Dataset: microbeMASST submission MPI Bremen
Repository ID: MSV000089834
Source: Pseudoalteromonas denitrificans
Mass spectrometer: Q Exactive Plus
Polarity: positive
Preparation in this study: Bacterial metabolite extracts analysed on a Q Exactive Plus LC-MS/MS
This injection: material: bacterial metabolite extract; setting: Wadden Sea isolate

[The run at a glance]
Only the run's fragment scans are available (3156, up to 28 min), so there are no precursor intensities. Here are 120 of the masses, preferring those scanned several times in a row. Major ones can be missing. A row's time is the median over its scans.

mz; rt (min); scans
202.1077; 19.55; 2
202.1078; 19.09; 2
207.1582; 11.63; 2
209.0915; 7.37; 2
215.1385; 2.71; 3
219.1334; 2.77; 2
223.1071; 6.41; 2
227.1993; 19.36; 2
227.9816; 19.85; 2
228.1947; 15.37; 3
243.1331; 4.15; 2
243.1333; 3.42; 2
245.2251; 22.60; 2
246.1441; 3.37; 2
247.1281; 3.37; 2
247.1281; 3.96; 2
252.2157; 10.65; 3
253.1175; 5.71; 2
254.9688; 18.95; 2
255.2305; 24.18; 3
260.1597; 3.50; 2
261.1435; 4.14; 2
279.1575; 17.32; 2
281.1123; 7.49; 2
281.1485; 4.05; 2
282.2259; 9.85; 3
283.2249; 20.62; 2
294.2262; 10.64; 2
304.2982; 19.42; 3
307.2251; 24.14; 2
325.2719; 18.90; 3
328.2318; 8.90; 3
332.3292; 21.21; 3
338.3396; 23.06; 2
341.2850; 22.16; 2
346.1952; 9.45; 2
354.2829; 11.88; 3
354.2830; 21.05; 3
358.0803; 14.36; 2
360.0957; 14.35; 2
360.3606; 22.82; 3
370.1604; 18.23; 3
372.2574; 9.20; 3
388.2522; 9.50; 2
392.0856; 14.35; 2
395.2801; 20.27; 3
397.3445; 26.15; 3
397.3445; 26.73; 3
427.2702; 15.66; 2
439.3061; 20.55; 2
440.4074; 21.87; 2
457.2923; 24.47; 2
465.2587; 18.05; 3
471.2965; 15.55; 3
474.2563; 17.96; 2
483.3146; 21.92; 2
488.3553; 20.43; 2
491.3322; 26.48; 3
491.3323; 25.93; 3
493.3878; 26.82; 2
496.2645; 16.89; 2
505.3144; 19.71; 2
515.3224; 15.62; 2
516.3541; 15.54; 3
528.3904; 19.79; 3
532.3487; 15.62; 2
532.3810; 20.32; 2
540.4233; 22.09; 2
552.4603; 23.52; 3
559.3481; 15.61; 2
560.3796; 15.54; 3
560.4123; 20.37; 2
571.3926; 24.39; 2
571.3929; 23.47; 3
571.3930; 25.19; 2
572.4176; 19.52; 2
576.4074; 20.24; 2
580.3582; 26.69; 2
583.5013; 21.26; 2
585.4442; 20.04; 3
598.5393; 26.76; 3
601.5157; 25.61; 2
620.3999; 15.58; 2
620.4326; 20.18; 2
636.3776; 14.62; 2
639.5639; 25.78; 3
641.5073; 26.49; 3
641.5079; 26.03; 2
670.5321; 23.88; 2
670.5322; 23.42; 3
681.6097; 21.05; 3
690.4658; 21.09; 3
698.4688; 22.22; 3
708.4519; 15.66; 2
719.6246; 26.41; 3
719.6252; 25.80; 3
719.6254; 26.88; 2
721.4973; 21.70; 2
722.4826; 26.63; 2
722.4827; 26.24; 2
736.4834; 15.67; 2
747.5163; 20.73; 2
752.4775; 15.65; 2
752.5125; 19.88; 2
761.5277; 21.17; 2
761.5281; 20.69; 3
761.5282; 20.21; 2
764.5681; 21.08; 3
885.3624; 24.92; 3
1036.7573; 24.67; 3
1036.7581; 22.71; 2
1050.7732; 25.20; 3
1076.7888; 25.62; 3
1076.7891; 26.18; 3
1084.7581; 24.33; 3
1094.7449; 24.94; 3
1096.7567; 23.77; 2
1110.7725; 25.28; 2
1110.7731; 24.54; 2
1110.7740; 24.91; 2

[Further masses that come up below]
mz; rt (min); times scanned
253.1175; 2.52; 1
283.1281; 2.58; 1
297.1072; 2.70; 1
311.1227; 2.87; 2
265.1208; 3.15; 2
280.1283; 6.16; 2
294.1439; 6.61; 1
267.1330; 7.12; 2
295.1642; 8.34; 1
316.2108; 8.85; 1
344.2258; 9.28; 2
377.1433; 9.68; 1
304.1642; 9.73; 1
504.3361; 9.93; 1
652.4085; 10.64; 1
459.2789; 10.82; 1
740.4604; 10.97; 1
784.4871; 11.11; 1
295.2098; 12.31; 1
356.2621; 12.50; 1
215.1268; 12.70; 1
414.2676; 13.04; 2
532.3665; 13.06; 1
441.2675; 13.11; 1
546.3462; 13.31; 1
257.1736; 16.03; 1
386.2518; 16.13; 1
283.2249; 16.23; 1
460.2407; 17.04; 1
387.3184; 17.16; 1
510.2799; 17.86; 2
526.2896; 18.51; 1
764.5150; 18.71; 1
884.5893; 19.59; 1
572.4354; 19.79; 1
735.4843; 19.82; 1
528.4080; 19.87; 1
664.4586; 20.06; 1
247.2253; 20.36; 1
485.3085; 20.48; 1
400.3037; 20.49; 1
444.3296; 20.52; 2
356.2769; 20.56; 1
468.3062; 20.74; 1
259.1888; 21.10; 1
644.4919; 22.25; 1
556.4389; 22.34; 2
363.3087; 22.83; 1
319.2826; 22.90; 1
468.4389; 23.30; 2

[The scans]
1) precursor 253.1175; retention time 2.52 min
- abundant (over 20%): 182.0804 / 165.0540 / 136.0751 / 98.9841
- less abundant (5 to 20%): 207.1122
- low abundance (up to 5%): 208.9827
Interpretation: Tentatively CC(N)C(=O)NC(Cc1ccc(O)cc1)C(=O)O or a related isomer (C12H16N2O4, [M+H]+).
Peak assignments: 207.1122 = C11H15N2O2+ loss of CH2O2; 182.0804 = C9H12NO3+ loss of C3H5NO; 165.0540 = C9H9O3+ loss of C3H8N2O; 136.0751 = C8H10NO+ loss of C4H7NO3

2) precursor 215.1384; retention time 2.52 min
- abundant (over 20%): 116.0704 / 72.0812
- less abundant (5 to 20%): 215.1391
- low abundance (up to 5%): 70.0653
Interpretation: Likely Valylproline, CC(C)C(N)C(=O)N1CCCC1C(=O)O or a close isomer (C10H18N2O3, [M+H]+). Class: Carboxylic acids and derivatives.
Peak assignments: 215.1391 = precursor; 116.0704 = C5H10NO2+ loss of C5H9NO; 72.0812 = C4H10N+ loss of C6H9NO3

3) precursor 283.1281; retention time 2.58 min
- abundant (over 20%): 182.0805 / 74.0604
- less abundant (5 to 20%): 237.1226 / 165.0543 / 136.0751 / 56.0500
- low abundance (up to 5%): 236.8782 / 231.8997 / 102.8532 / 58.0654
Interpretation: Likely Thr-Tyr, CC(O)C(N)C(=O)NC(Cc1ccc(O)cc1)C(=O)O or a close isomer (C13H18N2O5, [M+H]+).
Peak assignments: 237.1226 = C12H17N2O3+ loss of CH2O2; 182.0805 = C9H12NO3+ loss of C4H7NO2; 165.0543 = C9H9O3+ loss of C4H10N2O2; 136.0751 = C8H10NO+ loss of C5H9NO4; 74.0604 = C3H8NO+; 56.0500 = C3H6N+

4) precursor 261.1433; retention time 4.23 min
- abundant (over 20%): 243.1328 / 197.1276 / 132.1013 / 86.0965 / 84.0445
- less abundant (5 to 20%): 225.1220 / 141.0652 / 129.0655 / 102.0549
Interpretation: Tentatively Glu-Leu, CC(C)CC(NC(=O)C(N)CCC(=O)O)C(=O)O or a related isomer (C11H20N2O5, [M+H]+). Class: Carboxylic acids and derivatives.
Peak assignments: 243.1328 = C11H19N2O4+ loss of H2O; 225.1220 = C11H17N2O3+ loss of 2 H2O; 197.1276 = C10H17N2O2+ loss of CH2O2 + H2O; 141.0652 = C6H9N2O2+ loss of C5H12O3; 132.1013 = C6H14NO2+ loss of C5H7NO3; 129.0655 = C5H9N2O2+ loss of C6H12O3; 102.0549 = C4H8NO2+ loss of C7H13NO3; 86.0965 = C5H12N+ loss of C6H9NO5; 84.0445 = C4H6NO+ loss of C7H15NO4
Chance of each structure for C11H20N2O5 [M+H]+: Glu-Leu, CC(C)CC(NC(=O)C(N)CCC(=O)O)C(=O)O 46%; glutamylisoleucine, CCC(C)C(NC(=O)C(N)CCC(=O)O)C(=O)O 4%; something else 50%

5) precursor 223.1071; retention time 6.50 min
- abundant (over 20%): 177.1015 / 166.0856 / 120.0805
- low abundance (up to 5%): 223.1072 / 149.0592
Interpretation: Glycyl-phenylalanine, NCC(=O)NC(Cc1ccccc1)C(=O)O or a close isomer (C11H14N2O3, [M+H]+). Class: Carboxylic acids and derivatives.
Peak assignments: 223.1072 = precursor; 177.1015 = C10H13N2O+ loss of CH2O2; 166.0856 = C9H12NO2+ loss of C2H3NO; 120.0805 = C8H10N+ loss of C3H5NO3

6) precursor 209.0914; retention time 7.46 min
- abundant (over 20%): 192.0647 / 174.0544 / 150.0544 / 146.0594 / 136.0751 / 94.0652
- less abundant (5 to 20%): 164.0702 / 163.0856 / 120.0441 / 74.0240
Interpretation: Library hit: Kynurenine; C10H12N2O3; [M+H]+; Nc1ccccc1C(=O)CC(N)C(=O)O.
Peak assignments: 192.0647 = C10H10NO3+ loss of NH3; 174.0544 = C10H8NO2+ loss of H2O + NH3; 164.0702 = C9H10NO2+ loss of CH3NO; 163.0856 = C9H11N2O+ loss of CH2O2; 150.0544 = C8H8NO2+ loss of C2H5NO; 146.0594 = C9H8NO+ loss of CH5NO2; 136.0751 = C8H10NO+ from *CC(=O)c1ccccc1N; 120.0441 = C7H6NO+ from *C(=O)c1ccccc1N; 94.0652 = C6H8N+ from *c1ccccc1N; 74.0240 = C2H4NO2+ loss of C8H9NO

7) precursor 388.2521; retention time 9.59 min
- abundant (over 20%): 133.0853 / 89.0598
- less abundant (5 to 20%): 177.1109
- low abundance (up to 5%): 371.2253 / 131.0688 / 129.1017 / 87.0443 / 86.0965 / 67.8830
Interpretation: Octaethylene glycol, OCCOCCOCCOCCOCCOCCOCCOCCO; C16H34O9, [M+NH4]+. No standard was run. Class: Organooxygen compounds.
Peak assignments: 177.1109 = C8H17O4+ from *CCOCCOCCOCCO; 133.0853 = C6H13O3+ from *CCOCCOCCO; 89.0598 = C4H9O2+ from *CCOCCO
Chance of each structure for C16H34O9 [M+NH4]+: Octaethylene glycol, OCCOCCOCCOCCOCCOCCOCCOCCO 91%; something else 9%

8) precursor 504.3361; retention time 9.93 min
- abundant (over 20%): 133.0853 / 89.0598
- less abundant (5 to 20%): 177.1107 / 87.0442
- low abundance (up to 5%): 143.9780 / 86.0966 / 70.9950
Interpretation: Tentatively CCOCCOCCOCCOCCOCCOCCOCCOCCOCCOCCO (C22H46O11, [M+NH4]+). Class: Organooxygen compounds.
Peak assignments: 133.0853 = C6H13O3+; 89.0598 = C4H9O2+; 87.0442 = C4H7O2+
Chance of each structure for C22H46O11 [M+NH4]+: CCOCCOCCOCCOCCOCCOCCOCCOCCOCCOCCO 63%; OCCOCCOCCOCCOCCCCOCCOCCOCCOCCOCCO 3%; something else 34%

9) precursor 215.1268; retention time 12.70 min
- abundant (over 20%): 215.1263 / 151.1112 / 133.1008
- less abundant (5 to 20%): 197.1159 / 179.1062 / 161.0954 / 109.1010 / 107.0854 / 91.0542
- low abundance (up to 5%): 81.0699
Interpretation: Tentatively the lipid FA 11:2;O2 (C11H18O4, [M+H]+).
Peak assignments: 215.1263 = precursor; 197.1159 = C11H17O3+ loss of H2O; 179.1062 = C11H15O2+ loss of 2 H2O; 161.0954 = C11H13O+ loss of 3 H2O; 151.1112 = C10H15O+ loss of CH2O2 + H2O; 133.1008 = C10H13+; 109.1010 = C8H13+ loss of C3H6O4; 107.0854 = C8H11+ loss of C3H8O4; 91.0542 = C7H7+; 81.0699 = C6H9+ loss of C5H10O4

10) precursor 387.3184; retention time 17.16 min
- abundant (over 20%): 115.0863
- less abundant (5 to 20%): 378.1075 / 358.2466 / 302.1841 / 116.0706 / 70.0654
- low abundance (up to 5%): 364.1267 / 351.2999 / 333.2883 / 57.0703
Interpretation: Likely 3-hydroxyhexadecanoyl ornithine, CCCCCCCCCCCCCC(O)CC(=O)NC(CCCN)C(=O)O or a close isomer (C21H42N2O4, [M+H]+). Class: Carboxylic acids and derivatives.
Peak assignments: 351.2999 = C21H39N2O2+ loss of 2 H2O; 116.0706 = C5H10NO2+; 115.0863 = C5H11N2O+; 70.0654 = C4H8N+
Chance of each structure for C21H42N2O4 [M+H]+: 3-hydroxyhexadecanoyl ornithine, CCCCCCCCCCCCCC(O)CC(=O)NC(CCCN)C(=O)O 46%; something else 54%

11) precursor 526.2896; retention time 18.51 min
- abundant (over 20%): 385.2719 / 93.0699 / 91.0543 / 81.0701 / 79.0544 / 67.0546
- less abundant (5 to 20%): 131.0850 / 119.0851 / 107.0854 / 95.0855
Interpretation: Level 3: LPE 22:6 | C27H44NO7P | [M+H]+.
Peak assignments: 385.2719 = C25H37O3+ loss of C2H8NO4P; 131.0850 = C10H11+; 119.0851 = C9H11+; 107.0854 = C8H11+; 95.0855 = C7H11+; 93.0699 = C7H9+; 91.0543 = C7H7+; 81.0701 = C6H9+; 79.0544 = C6H7+; 67.0546 = C5H7+

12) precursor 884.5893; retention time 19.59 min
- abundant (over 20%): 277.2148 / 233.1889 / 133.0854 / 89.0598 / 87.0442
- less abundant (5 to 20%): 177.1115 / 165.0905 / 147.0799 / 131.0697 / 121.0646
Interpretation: Tentatively CC(C)(C)CC(C)(C)c1ccc(OCCOCCOCCOCCOCCOCCOCCOCCOCCOCCOCCOCCOCCOCCOCCO)cc1 (C44H82O16, [M+NH4]+).
Peak assignments: 277.2148 = C18H29O2+; 233.1889 = C16H25O+; 177.1115 = C8H17O4+; 165.0905 = C10H13O2+; 147.0799 = C10H11O+; 133.0854 = C6H13O3+; 131.0697 = C6H11O3+; 121.0646 = C8H9O+; 89.0598 = C4H9O2+; 87.0442 = C4H7O2+
Chance of each structure for C44H82O16 [M+NH4]+: CC(C)(C)CC(C)(C)c1ccc(OCCOCCOCCOCCOCCOCCOCCOCCOCCOCCOCCOCCOCCOCCOCCO)cc1 56%; something else 44%

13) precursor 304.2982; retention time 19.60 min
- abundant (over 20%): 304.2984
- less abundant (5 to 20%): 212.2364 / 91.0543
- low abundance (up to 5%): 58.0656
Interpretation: Likely Benzododecinium, CCCCCCCCCCCC[N+](C)(C)Cc1ccccc1 or a close isomer (C21H38N, [M]+). Class: Benzene and substituted derivatives.
Peak assignments: 304.2984 = precursor; 212.2364 = C14H30N+ loss of C7H8; 91.0543 = C7H7+; 58.0656 = C3H8N+

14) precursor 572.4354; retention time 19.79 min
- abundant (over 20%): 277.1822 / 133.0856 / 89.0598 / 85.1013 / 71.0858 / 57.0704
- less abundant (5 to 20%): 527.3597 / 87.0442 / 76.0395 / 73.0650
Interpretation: Tentatively CCCCCCCCCCOCCOCCOCCOCCOCCOCCOCCOCCOCCO or a related isomer (C28H58O10, [M+NH4]+). Class: Organooxygen compounds.
Peak assignments: 133.0856 = C6H13O3+; 89.0598 = C4H9O2+; 87.0442 = C4H7O2+; 85.1013 = C6H13+; 73.0650 = C4H9O+; 71.0858 = C5H11+; 57.0704 = C4H9+

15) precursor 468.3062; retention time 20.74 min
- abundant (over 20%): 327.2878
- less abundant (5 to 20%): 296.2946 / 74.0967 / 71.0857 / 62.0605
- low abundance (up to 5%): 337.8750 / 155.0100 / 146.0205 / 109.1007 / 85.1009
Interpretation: Lipid: LPE 17:0 (C22H46NO7P, [M+H]+).
Peak assignments: 327.2878 = C20H39O3+ loss of C2H8NO4P; 296.2946 = C19H38NO+ loss of C3H9O6P; 74.0967 = C4H12N+; 71.0857 = C5H11+; 62.0605 = C2H8NO+

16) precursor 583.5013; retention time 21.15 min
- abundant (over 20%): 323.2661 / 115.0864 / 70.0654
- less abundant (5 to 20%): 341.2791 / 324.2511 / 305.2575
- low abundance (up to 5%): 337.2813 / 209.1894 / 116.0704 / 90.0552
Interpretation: Tentatively CCCCCCCCCCCCCCC(=O)OC(CCCCCC)CCCCCCC(=O)NC(CCCN)C(=O)O or a related isomer (C34H66N2O5, [M+H]+). Class: Carboxylic acids and derivatives.
Peak assignments: 341.2791 = C19H37N2O3+; 305.2575 = C19H33N2O+; 116.0704 = C5H10NO2+; 115.0864 = C5H11N2O+; 90.0552 = C3H8NO2+; 70.0654 = C4H8N+
Chance of each structure for C34H66N2O5 [M+H]+: CCCCCCCCCCCCCCC(=O)OC(CCCCCC)CCCCCCC(=O)NC(CCCN)C(=O)O 15%; CCCCCCCCCCCC(CC(=O)NC(CCCN)C(=O)O)OC(=O)CCCCCCCCCCCC(C)C (in silico) 5%; something else 80%

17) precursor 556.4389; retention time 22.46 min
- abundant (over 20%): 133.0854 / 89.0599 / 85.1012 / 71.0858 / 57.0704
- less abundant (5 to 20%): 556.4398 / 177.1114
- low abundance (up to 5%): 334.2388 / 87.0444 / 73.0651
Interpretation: Likely Octaethylene glycol monododecyl ether, CCCCCCCCCCCCOCCOCCOCCOCCOCCOCCOCCOCCO or a close isomer (C28H58O9, [M+NH4]+). Class: Organooxygen compounds.
Peak assignments: 556.4398 = precursor; 177.1114 = C8H17O4+; 133.0854 = C6H13O3+; 89.0599 = C4H9O2+; 85.1012 = C6H13+; 71.0858 = C5H11+; 57.0704 = C4H9+

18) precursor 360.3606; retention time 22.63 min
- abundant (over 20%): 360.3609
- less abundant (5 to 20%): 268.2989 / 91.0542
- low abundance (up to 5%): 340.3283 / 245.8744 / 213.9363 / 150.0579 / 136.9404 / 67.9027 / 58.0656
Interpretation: Cetalkonium, CCCCCCCCCCCCCCCC[N+](C)(C)Cc1ccccc1 or a close isomer (C25H46N, [M]+). Class: Benzene and substituted derivatives.
Peak assignments: 360.3609 = precursor; 268.2989 = C18H38N+ loss of C7H8; 91.0542 = C7H7+; 58.0656 = C3H8N+

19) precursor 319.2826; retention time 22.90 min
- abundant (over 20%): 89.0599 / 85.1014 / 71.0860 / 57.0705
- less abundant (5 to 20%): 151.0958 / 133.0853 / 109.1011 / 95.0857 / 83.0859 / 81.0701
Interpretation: [M+H]+, C18H38O4, CCCCCCCCCCCCOCCOCCOCCO, Triethylene Glycol Monododecyl Ether [level 2] The spectrum does not place double bonds or branches.
Peak assignments: 151.0958 = C6H15O4+ loss of C12H24; 85.1014 = C6H13+; 71.0860 = C5H11+; 57.0705 = C4H9+

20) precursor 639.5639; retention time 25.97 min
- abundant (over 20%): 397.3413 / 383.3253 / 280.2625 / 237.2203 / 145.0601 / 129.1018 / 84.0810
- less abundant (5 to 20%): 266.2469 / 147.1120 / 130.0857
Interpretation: Tentatively 5-amino-2-(9-tridecanoyloxyicosanoylamino)pentanoic acid, CCCCCCCCCCCCC(=O)OC(CCCCCCCCCCC)CCCCCCCC(=O)NC(CCCN)C(=O)O or a related isomer (C38H74N2O5, [M+H]+). Class: Carboxylic acids and derivatives.
Peak assignments: 397.3413 = C23H45N2O3+; 383.3253 = C22H43N2O3+; 280.2625 = C18H34NO+; 266.2469 = C17H32NO+; 237.2203 = C16H29O+; 147.1120 = C6H15N2O2+; 145.0601 = C5H9N2O3+; 130.0857 = C6H12NO2+; 129.1018 = C6H13N2O+; 84.0810 = C5H10N+

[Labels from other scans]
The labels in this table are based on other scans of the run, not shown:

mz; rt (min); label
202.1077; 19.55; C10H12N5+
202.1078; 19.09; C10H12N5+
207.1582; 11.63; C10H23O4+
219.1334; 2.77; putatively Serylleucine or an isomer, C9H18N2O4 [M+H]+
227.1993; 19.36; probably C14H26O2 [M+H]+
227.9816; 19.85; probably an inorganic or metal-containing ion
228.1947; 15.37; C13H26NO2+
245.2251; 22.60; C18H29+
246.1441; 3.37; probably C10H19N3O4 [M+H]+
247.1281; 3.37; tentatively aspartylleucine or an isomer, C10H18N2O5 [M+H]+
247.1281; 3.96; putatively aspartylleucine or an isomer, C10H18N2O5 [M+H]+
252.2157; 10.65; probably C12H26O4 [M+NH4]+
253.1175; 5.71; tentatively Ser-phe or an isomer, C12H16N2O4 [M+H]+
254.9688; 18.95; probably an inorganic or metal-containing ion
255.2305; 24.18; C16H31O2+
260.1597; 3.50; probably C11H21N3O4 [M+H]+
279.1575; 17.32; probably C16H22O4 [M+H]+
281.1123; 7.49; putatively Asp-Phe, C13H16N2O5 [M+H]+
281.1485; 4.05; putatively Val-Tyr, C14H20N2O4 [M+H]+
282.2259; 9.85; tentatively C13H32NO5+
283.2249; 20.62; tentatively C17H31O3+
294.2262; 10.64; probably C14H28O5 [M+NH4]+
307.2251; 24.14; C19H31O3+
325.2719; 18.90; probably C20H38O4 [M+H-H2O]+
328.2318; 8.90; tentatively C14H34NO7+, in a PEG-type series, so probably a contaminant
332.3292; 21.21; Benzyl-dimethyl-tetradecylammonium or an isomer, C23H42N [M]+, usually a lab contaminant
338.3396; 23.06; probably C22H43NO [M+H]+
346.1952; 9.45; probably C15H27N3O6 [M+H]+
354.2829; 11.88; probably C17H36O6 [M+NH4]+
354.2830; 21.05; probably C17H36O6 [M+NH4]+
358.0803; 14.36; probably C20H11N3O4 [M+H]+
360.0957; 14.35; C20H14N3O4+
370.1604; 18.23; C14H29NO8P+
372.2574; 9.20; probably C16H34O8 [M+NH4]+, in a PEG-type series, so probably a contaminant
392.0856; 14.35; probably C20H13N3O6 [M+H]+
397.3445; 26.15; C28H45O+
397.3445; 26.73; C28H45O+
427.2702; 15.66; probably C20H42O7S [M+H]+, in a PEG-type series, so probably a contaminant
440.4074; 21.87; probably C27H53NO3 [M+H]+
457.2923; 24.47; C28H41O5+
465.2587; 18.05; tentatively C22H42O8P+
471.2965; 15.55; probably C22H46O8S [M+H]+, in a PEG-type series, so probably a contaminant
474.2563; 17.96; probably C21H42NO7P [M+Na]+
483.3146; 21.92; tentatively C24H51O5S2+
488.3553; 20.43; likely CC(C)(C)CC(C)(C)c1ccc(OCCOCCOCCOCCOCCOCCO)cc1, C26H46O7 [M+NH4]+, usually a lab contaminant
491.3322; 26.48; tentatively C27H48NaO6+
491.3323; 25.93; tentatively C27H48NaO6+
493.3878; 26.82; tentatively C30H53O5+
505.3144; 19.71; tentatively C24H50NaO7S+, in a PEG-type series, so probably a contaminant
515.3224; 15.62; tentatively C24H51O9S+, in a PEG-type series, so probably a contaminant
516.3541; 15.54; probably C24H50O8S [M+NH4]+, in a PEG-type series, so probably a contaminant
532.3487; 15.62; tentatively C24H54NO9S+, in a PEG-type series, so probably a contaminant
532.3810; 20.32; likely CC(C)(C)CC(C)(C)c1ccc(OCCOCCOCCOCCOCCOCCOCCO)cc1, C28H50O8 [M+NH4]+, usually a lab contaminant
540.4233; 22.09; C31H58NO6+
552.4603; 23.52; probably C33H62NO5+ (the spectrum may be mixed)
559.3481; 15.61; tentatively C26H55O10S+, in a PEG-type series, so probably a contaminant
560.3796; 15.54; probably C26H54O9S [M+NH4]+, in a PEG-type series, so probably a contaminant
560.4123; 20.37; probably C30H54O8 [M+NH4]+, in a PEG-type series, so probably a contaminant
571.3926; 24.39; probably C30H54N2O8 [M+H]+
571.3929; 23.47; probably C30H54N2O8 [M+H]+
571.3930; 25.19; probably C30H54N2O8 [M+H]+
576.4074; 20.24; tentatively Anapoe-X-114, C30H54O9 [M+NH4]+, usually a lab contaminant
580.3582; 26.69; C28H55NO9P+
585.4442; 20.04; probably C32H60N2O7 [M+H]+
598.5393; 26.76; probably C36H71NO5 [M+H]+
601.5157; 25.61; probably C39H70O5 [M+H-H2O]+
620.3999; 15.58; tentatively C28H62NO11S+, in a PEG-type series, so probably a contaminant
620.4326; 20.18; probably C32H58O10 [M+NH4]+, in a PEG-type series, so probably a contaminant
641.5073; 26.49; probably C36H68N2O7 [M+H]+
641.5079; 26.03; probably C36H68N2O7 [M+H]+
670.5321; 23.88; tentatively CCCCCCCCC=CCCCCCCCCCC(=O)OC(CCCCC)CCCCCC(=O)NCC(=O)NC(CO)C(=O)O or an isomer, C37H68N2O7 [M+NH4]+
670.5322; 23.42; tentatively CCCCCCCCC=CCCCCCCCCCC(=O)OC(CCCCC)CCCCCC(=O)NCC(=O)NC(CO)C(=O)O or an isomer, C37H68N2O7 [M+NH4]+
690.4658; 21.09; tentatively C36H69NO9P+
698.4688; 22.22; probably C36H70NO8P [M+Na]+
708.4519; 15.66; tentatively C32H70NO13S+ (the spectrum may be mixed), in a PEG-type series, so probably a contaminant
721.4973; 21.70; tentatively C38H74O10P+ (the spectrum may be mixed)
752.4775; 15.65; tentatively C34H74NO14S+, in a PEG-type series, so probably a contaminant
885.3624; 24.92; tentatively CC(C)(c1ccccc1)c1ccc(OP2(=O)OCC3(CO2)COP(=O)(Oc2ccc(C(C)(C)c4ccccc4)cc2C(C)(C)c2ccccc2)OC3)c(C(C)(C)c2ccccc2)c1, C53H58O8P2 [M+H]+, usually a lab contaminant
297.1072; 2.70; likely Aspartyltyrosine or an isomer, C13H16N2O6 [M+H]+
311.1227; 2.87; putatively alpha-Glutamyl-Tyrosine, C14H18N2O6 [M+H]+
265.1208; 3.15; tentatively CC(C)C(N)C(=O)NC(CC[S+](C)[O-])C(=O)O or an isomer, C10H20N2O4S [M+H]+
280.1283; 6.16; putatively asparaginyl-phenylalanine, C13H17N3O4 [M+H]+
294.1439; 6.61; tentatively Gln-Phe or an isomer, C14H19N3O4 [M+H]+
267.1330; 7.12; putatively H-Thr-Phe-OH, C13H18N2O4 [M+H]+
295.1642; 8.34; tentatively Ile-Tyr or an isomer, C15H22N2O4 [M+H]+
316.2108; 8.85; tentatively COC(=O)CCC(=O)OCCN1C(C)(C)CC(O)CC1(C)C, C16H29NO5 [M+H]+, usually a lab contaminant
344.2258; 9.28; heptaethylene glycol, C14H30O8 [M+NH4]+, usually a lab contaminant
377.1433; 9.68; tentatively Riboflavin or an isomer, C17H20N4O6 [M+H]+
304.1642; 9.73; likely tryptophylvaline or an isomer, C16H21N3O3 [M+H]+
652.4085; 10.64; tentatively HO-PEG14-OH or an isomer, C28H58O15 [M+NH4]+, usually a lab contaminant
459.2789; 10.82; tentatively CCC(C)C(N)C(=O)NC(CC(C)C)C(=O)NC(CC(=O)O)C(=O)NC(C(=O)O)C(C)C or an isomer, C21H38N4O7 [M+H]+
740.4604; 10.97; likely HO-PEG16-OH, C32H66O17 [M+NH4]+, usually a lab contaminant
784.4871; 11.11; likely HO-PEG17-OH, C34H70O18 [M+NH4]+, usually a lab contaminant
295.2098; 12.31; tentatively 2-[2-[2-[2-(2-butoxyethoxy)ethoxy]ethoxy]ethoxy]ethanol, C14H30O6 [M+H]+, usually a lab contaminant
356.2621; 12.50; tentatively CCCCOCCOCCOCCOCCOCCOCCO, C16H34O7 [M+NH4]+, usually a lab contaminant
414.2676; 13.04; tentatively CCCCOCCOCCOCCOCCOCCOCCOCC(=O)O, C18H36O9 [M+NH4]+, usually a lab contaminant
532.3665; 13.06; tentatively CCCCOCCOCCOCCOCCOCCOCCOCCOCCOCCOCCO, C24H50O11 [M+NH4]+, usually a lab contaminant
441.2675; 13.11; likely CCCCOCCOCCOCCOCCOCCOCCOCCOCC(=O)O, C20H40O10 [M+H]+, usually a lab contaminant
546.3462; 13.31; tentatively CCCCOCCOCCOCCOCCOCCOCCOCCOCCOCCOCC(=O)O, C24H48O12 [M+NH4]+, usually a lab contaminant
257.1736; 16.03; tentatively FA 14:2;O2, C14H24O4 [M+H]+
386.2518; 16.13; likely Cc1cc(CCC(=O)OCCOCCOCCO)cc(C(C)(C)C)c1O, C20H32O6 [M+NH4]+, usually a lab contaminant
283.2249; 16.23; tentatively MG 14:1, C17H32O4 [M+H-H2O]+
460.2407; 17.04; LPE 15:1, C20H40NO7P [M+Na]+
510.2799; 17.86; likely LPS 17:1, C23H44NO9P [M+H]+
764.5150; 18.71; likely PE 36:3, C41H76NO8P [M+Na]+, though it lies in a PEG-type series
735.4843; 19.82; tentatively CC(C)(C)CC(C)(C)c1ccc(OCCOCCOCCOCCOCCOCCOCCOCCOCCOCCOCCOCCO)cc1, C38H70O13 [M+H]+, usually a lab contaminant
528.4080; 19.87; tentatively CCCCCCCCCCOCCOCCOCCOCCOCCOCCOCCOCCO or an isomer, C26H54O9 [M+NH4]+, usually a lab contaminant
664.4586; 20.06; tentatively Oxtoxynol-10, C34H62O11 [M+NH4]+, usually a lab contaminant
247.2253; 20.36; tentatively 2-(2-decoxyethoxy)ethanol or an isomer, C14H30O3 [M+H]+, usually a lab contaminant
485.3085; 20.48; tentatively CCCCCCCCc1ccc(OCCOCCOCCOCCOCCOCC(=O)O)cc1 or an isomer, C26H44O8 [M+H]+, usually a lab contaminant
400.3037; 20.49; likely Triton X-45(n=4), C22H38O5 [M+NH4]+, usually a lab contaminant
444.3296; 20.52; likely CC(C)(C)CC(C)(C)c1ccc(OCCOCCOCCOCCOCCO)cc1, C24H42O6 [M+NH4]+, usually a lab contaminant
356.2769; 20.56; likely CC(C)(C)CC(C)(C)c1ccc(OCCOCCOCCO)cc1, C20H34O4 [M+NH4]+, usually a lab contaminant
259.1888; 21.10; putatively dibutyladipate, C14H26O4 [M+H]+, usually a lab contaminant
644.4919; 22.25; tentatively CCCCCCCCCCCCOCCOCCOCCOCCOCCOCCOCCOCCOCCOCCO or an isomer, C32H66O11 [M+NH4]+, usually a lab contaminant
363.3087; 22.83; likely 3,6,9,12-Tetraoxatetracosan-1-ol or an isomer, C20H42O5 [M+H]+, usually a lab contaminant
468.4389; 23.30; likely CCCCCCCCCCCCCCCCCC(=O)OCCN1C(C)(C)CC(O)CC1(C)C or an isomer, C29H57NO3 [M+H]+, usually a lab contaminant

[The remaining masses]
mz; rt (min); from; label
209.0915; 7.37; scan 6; putatively Kynurenine, C10H12N2O3 [M+H]+
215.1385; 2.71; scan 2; likely Valylproline or an isomer, C10H18N2O3 [M+H]+
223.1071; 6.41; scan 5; Glycyl-phenylalanine or an isomer, C11H14N2O3 [M+H]+
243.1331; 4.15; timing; probably [M+H-H2O]+ of the molecule that gives 261.1435 (tentatively Glu-Leu or an isomer)
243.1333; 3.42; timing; probably [M+H-NH3]+ of the molecule that gives 260.1597 (C11H21N3O4)
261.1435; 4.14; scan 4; tentatively Glu-Leu or an isomer, C11H20N2O5 [M+H]+
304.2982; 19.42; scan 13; likely Benzododecinium or an isomer, C21H38N [M]+, usually a lab contaminant
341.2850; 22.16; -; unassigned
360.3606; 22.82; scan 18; Cetalkonium or an isomer, C25H46N [M]+, usually a lab contaminant
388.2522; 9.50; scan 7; Octaethylene glycol, C16H34O9 [M+NH4]+, usually a lab contaminant
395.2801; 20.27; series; likely a PEG-type polymer or detergent, one of a series 44.026 Da apart in neutral mass
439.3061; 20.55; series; likely a PEG-type polymer or detergent, one of a series 44.026 Da apart in neutral mass
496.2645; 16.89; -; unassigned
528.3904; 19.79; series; likely a PEG-type polymer or detergent, one of a series 44.026 Da apart in neutral mass
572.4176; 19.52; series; likely a PEG-type polymer or detergent, one of a series 44.026 Da apart in neutral mass
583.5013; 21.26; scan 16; tentatively CCCCCCCCCCCCCCC(=O)OC(CCCCCC)CCCCCCC(=O)NC(CCCN)C(=O)O or an isomer, C34H66N2O5 [M+H]+
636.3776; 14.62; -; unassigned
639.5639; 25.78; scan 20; tentatively 5-amino-2-(9-tridecanoyloxyicosanoylamino)pentanoic acid or an isomer, C38H74N2O5 [M+H]+
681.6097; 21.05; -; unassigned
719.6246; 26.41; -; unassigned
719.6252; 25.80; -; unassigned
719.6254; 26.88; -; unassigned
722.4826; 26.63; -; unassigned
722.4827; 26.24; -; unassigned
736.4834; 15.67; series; likely a PEG-type polymer or detergent, one of a series 44.026 Da apart in neutral mass
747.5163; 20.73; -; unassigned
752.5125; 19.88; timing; probably [M+NH4]+ of the molecule that gives 735.4843 (C38H70O13), usually a lab contaminant
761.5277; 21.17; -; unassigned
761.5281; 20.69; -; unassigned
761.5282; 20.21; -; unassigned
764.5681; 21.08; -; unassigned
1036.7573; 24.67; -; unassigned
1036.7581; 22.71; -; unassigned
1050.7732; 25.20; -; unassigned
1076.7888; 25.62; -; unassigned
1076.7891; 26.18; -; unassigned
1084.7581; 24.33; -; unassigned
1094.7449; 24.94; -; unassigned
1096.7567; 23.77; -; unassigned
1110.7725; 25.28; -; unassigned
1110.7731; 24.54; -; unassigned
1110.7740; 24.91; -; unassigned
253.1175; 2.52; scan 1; tentatively CC(N)C(=O)NC(Cc1ccc(O)cc1)C(=O)O or an isomer, C12H16N2O4 [M+H]+
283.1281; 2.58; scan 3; likely Thr-Tyr or an isomer, C13H18N2O5 [M+H]+
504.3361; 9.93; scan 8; tentatively CCOCCOCCOCCOCCOCCOCCOCCOCCOCCOCCO, C22H46O11 [M+NH4]+, usually a lab contaminant
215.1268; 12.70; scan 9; tentatively FA 11:2;O2, C11H18O4 [M+H]+
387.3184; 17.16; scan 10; likely 3-hydroxyhexadecanoyl ornithine or an isomer, C21H42N2O4 [M+H]+
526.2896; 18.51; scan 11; LPE 22:6, C27H44NO7P [M+H]+
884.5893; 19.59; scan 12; tentatively CC(C)(C)CC(C)(C)c1ccc(OCCOCCOCCOCCOCCOCCOCCOCCOCCOCCOCCOCCOCCOCCOCCO)cc1, C44H82O16 [M+NH4]+, usually a lab contaminant
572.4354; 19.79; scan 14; tentatively CCCCCCCCCCOCCOCCOCCOCCOCCOCCOCCOCCOCCO or an isomer, C28H58O10 [M+NH4]+, usually a lab contaminant
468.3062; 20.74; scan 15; LPE 17:0, C22H46NO7P [M+H]+
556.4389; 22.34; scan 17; likely Octaethylene glycol monododecyl ether or an isomer, C28H58O9 [M+NH4]+, usually a lab contaminant
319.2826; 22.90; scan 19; putatively Triethylene Glycol Monododecyl Ether or an isomer, C18H38O4 [M+H]+, usually a lab contaminant

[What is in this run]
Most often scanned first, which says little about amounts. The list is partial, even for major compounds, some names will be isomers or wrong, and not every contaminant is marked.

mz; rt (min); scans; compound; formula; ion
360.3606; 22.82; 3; Cetalkonium or an isomer, usually a lab contaminant; C25H46N; [M]+
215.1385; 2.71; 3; likely Valylproline or an isomer; C10H18N2O3; [M+H]+
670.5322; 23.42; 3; tentatively CCCCCCCCC=CCCCCCCCCCC(=O)OC(CCCCC)CCCCCC(=O)NCC(=O)NC(CO)C(=O)O or an isomer; C37H68N2O7; [M+NH4]+
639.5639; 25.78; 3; tentatively 5-amino-2-(9-tridecanoyloxyicosanoylamino)pentanoic acid or an isomer; C38H74N2O5; [M+H]+
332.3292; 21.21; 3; Benzyl-dimethyl-tetradecylammonium or an isomer, usually a lab contaminant; C23H42N; [M]+
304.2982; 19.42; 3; likely Benzododecinium or an isomer, usually a lab contaminant; C21H38N; [M]+
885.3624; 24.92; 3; tentatively CC(C)(c1ccccc1)c1ccc(OP2(=O)OCC3(CO2)COP(=O)(Oc2ccc(C(C)(C)c4ccccc4)cc2C(C)(C)c2ccccc2)OC3)c(C(C)(C)c2ccccc2)c1, usually a lab contaminant; C53H58O8P2; [M+H]+
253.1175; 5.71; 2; tentatively Ser-phe or an isomer; C12H16N2O4; [M+H]+
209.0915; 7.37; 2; putatively Kynurenine; C10H12N2O3; [M+H]+
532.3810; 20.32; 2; likely CC(C)(C)CC(C)(C)c1ccc(OCCOCCOCCOCCOCCOCCOCCO)cc1, usually a lab contaminant; C28H50O8; [M+NH4]+
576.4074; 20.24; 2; tentatively Anapoe-X-114, usually a lab contaminant; C30H54O9; [M+NH4]+
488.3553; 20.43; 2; likely CC(C)(C)CC(C)(C)c1ccc(OCCOCCOCCOCCOCCOCCO)cc1, usually a lab contaminant; C26H46O7; [M+NH4]+
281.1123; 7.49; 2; putatively Asp-Phe; C13H16N2O5; [M+H]+
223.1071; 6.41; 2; Glycyl-phenylalanine or an isomer; C11H14N2O3; [M+H]+
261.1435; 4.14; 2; tentatively Glu-Leu or an isomer; C11H20N2O5; [M+H]+
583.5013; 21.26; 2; tentatively CCCCCCCCCCCCCCC(=O)OC(CCCCCC)CCCCCCC(=O)NC(CCCN)C(=O)O or an isomer; C34H66N2O5; [M+H]+
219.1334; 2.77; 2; putatively Serylleucine or an isomer; C9H18N2O4; [M+H]+
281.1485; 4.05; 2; putatively Val-Tyr; C14H20N2O4; [M+H]+
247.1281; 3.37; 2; tentatively aspartylleucine or an isomer; C10H18N2O5; [M+H]+
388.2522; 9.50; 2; Octaethylene glycol, usually a lab contaminant; C16H34O9; [M+NH4]+
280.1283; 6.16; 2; putatively asparaginyl-phenylalanine; C13H17N3O4; [M+H]+
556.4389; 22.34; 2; likely Octaethylene glycol monododecyl ether or an isomer, usually a lab contaminant; C28H58O9; [M+NH4]+
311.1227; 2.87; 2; putatively alpha-Glutamyl-Tyrosine; C14H18N2O6; [M+H]+
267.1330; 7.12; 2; putatively H-Thr-Phe-OH; C13H18N2O4; [M+H]+
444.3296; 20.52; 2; likely CC(C)(C)CC(C)(C)c1ccc(OCCOCCOCCOCCOCCO)cc1, usually a lab contaminant; C24H42O6; [M+NH4]+
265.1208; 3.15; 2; tentatively CC(C)C(N)C(=O)NC(CC[S+](C)[O-])C(=O)O or an isomer; C10H20N2O4S; [M+H]+
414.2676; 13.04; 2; tentatively CCCCOCCOCCOCCOCCOCCOCCOCC(=O)O, usually a lab contaminant; C18H36O9; [M+NH4]+
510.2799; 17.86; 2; likely LPS 17:1; C23H44NO9P; [M+H]+
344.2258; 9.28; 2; heptaethylene glycol, usually a lab contaminant; C14H30O8; [M+NH4]+
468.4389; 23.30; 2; likely CCCCCCCCCCCCCCCCCC(=O)OCCN1C(C)(C)CC(O)CC1(C)C or an isomer, usually a lab contaminant; C29H57NO3; [M+H]+
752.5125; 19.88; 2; tentatively CC(C)(C)CC(C)(C)c1ccc(OCCOCCOCCOCCOCCOCCOCCOCCOCCOCCOCCOCCO)cc1, usually a lab contaminant; C38H70O13; probably [M+NH4]+
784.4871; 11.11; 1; likely HO-PEG17-OH, usually a lab contaminant; C34H70O18; [M+NH4]+
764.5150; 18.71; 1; likely PE 36:3; C41H76NO8P; [M+Na]+
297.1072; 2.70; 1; likely Aspartyltyrosine or an isomer; C13H16N2O6; [M+H]+
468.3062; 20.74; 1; LPE 17:0; C22H46NO7P; [M+H]+
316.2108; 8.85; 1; tentatively COC(=O)CCC(=O)OCCN1C(C)(C)CC(O)CC1(C)C, usually a lab contaminant; C16H29NO5; [M+H]+
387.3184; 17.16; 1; likely 3-hydroxyhexadecanoyl ornithine or an isomer; C21H42N2O4; [M+H]+
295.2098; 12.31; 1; tentatively 2-[2-[2-[2-(2-butoxyethoxy)ethoxy]ethoxy]ethoxy]ethanol, usually a lab contaminant; C14H30O6; [M+H]+
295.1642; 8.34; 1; tentatively Ile-Tyr or an isomer; C15H22N2O4; [M+H]+
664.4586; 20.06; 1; tentatively Oxtoxynol-10, usually a lab contaminant; C34H62O11; [M+NH4]+
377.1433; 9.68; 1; tentatively Riboflavin or an isomer; C17H20N4O6; [M+H]+
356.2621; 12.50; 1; tentatively CCCCOCCOCCOCCOCCOCCOCCO, usually a lab contaminant; C16H34O7; [M+NH4]+
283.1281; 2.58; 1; likely Thr-Tyr or an isomer; C13H18N2O5; [M+H]+
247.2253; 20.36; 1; tentatively 2-(2-decoxyethoxy)ethanol or an isomer, usually a lab contaminant; C14H30O3; [M+H]+
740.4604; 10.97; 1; likely HO-PEG16-OH, usually a lab contaminant; C32H66O17; [M+NH4]+
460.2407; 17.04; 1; LPE 15:1; C20H40NO7P; [M+Na]+
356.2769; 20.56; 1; likely CC(C)(C)CC(C)(C)c1ccc(OCCOCCOCCO)cc1, usually a lab contaminant; C20H34O4; [M+NH4]+
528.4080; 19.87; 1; tentatively CCCCCCCCCCOCCOCCOCCOCCOCCOCCOCCOCCO or an isomer, usually a lab contaminant; C26H54O9; [M+NH4]+
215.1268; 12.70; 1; tentatively FA 11:2;O2; C11H18O4; [M+H]+
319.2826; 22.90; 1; putatively Triethylene Glycol Monododecyl Ether or an isomer, usually a lab contaminant; C18H38O4; [M+H]+
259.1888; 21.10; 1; putatively dibutyladipate, usually a lab contaminant; C14H26O4; [M+H]+
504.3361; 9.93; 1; tentatively CCOCCOCCOCCOCCOCCOCCOCCOCCOCCOCCO, usually a lab contaminant; C22H46O11; [M+NH4]+
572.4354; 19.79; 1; tentatively CCCCCCCCCCOCCOCCOCCOCCOCCOCCOCCOCCOCCO or an isomer, usually a lab contaminant; C28H58O10; [M+NH4]+
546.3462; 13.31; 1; tentatively CCCCOCCOCCOCCOCCOCCOCCOCCOCCOCCOCC(=O)O, usually a lab contaminant; C24H48O12; [M+NH4]+
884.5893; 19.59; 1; tentatively CC(C)(C)CC(C)(C)c1ccc(OCCOCCOCCOCCOCCOCCOCCOCCOCCOCCOCCOCCOCCOCCOCCO)cc1, usually a lab contaminant; C44H82O16; [M+NH4]+
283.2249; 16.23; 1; tentatively MG 14:1; C17H32O4; [M+H-H2O]+
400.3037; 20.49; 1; likely Triton X-45(n=4), usually a lab contaminant; C22H38O5; [M+NH4]+
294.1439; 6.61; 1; tentatively Gln-Phe or an isomer; C14H19N3O4; [M+H]+
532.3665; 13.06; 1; tentatively CCCCOCCOCCOCCOCCOCCOCCOCCOCCOCCOCCO, usually a lab contaminant; C24H50O11; [M+NH4]+
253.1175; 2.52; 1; tentatively CC(N)C(=O)NC(Cc1ccc(O)cc1)C(=O)O or an isomer; C12H16N2O4; [M+H]+
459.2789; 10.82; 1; tentatively CCC(C)C(N)C(=O)NC(CC(C)C)C(=O)NC(CC(=O)O)C(=O)NC(C(=O)O)C(C)C or an isomer; C21H38N4O7; [M+H]+
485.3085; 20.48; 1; tentatively CCCCCCCCc1ccc(OCCOCCOCCOCCOCCOCC(=O)O)cc1 or an isomer, usually a lab contaminant; C26H44O8; [M+H]+
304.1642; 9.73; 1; likely tryptophylvaline or an isomer; C16H21N3O3; [M+H]+
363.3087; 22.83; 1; likely 3,6,9,12-Tetraoxatetracosan-1-ol or an isomer, usually a lab contaminant; C20H42O5; [M+H]+
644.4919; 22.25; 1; tentatively CCCCCCCCCCCCOCCOCCOCCOCCOCCOCCOCCOCCOCCOCCO or an isomer, usually a lab contaminant; C32H66O11; [M+NH4]+
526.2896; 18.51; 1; LPE 22:6; C27H44NO7P; [M+H]+
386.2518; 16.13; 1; likely Cc1cc(CCC(=O)OCCOCCOCCO)cc(C(C)(C)C)c1O, usually a lab contaminant; C20H32O6; [M+NH4]+
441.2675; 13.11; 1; likely CCCCOCCOCCOCCOCCOCCOCCOCCOCC(=O)O, usually a lab contaminant; C20H40O10; [M+H]+
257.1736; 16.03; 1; tentatively FA 14:2;O2; C14H24O4; [M+H]+
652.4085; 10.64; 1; tentatively HO-PEG14-OH or an isomer, usually a lab contaminant; C28H58O15; [M+NH4]+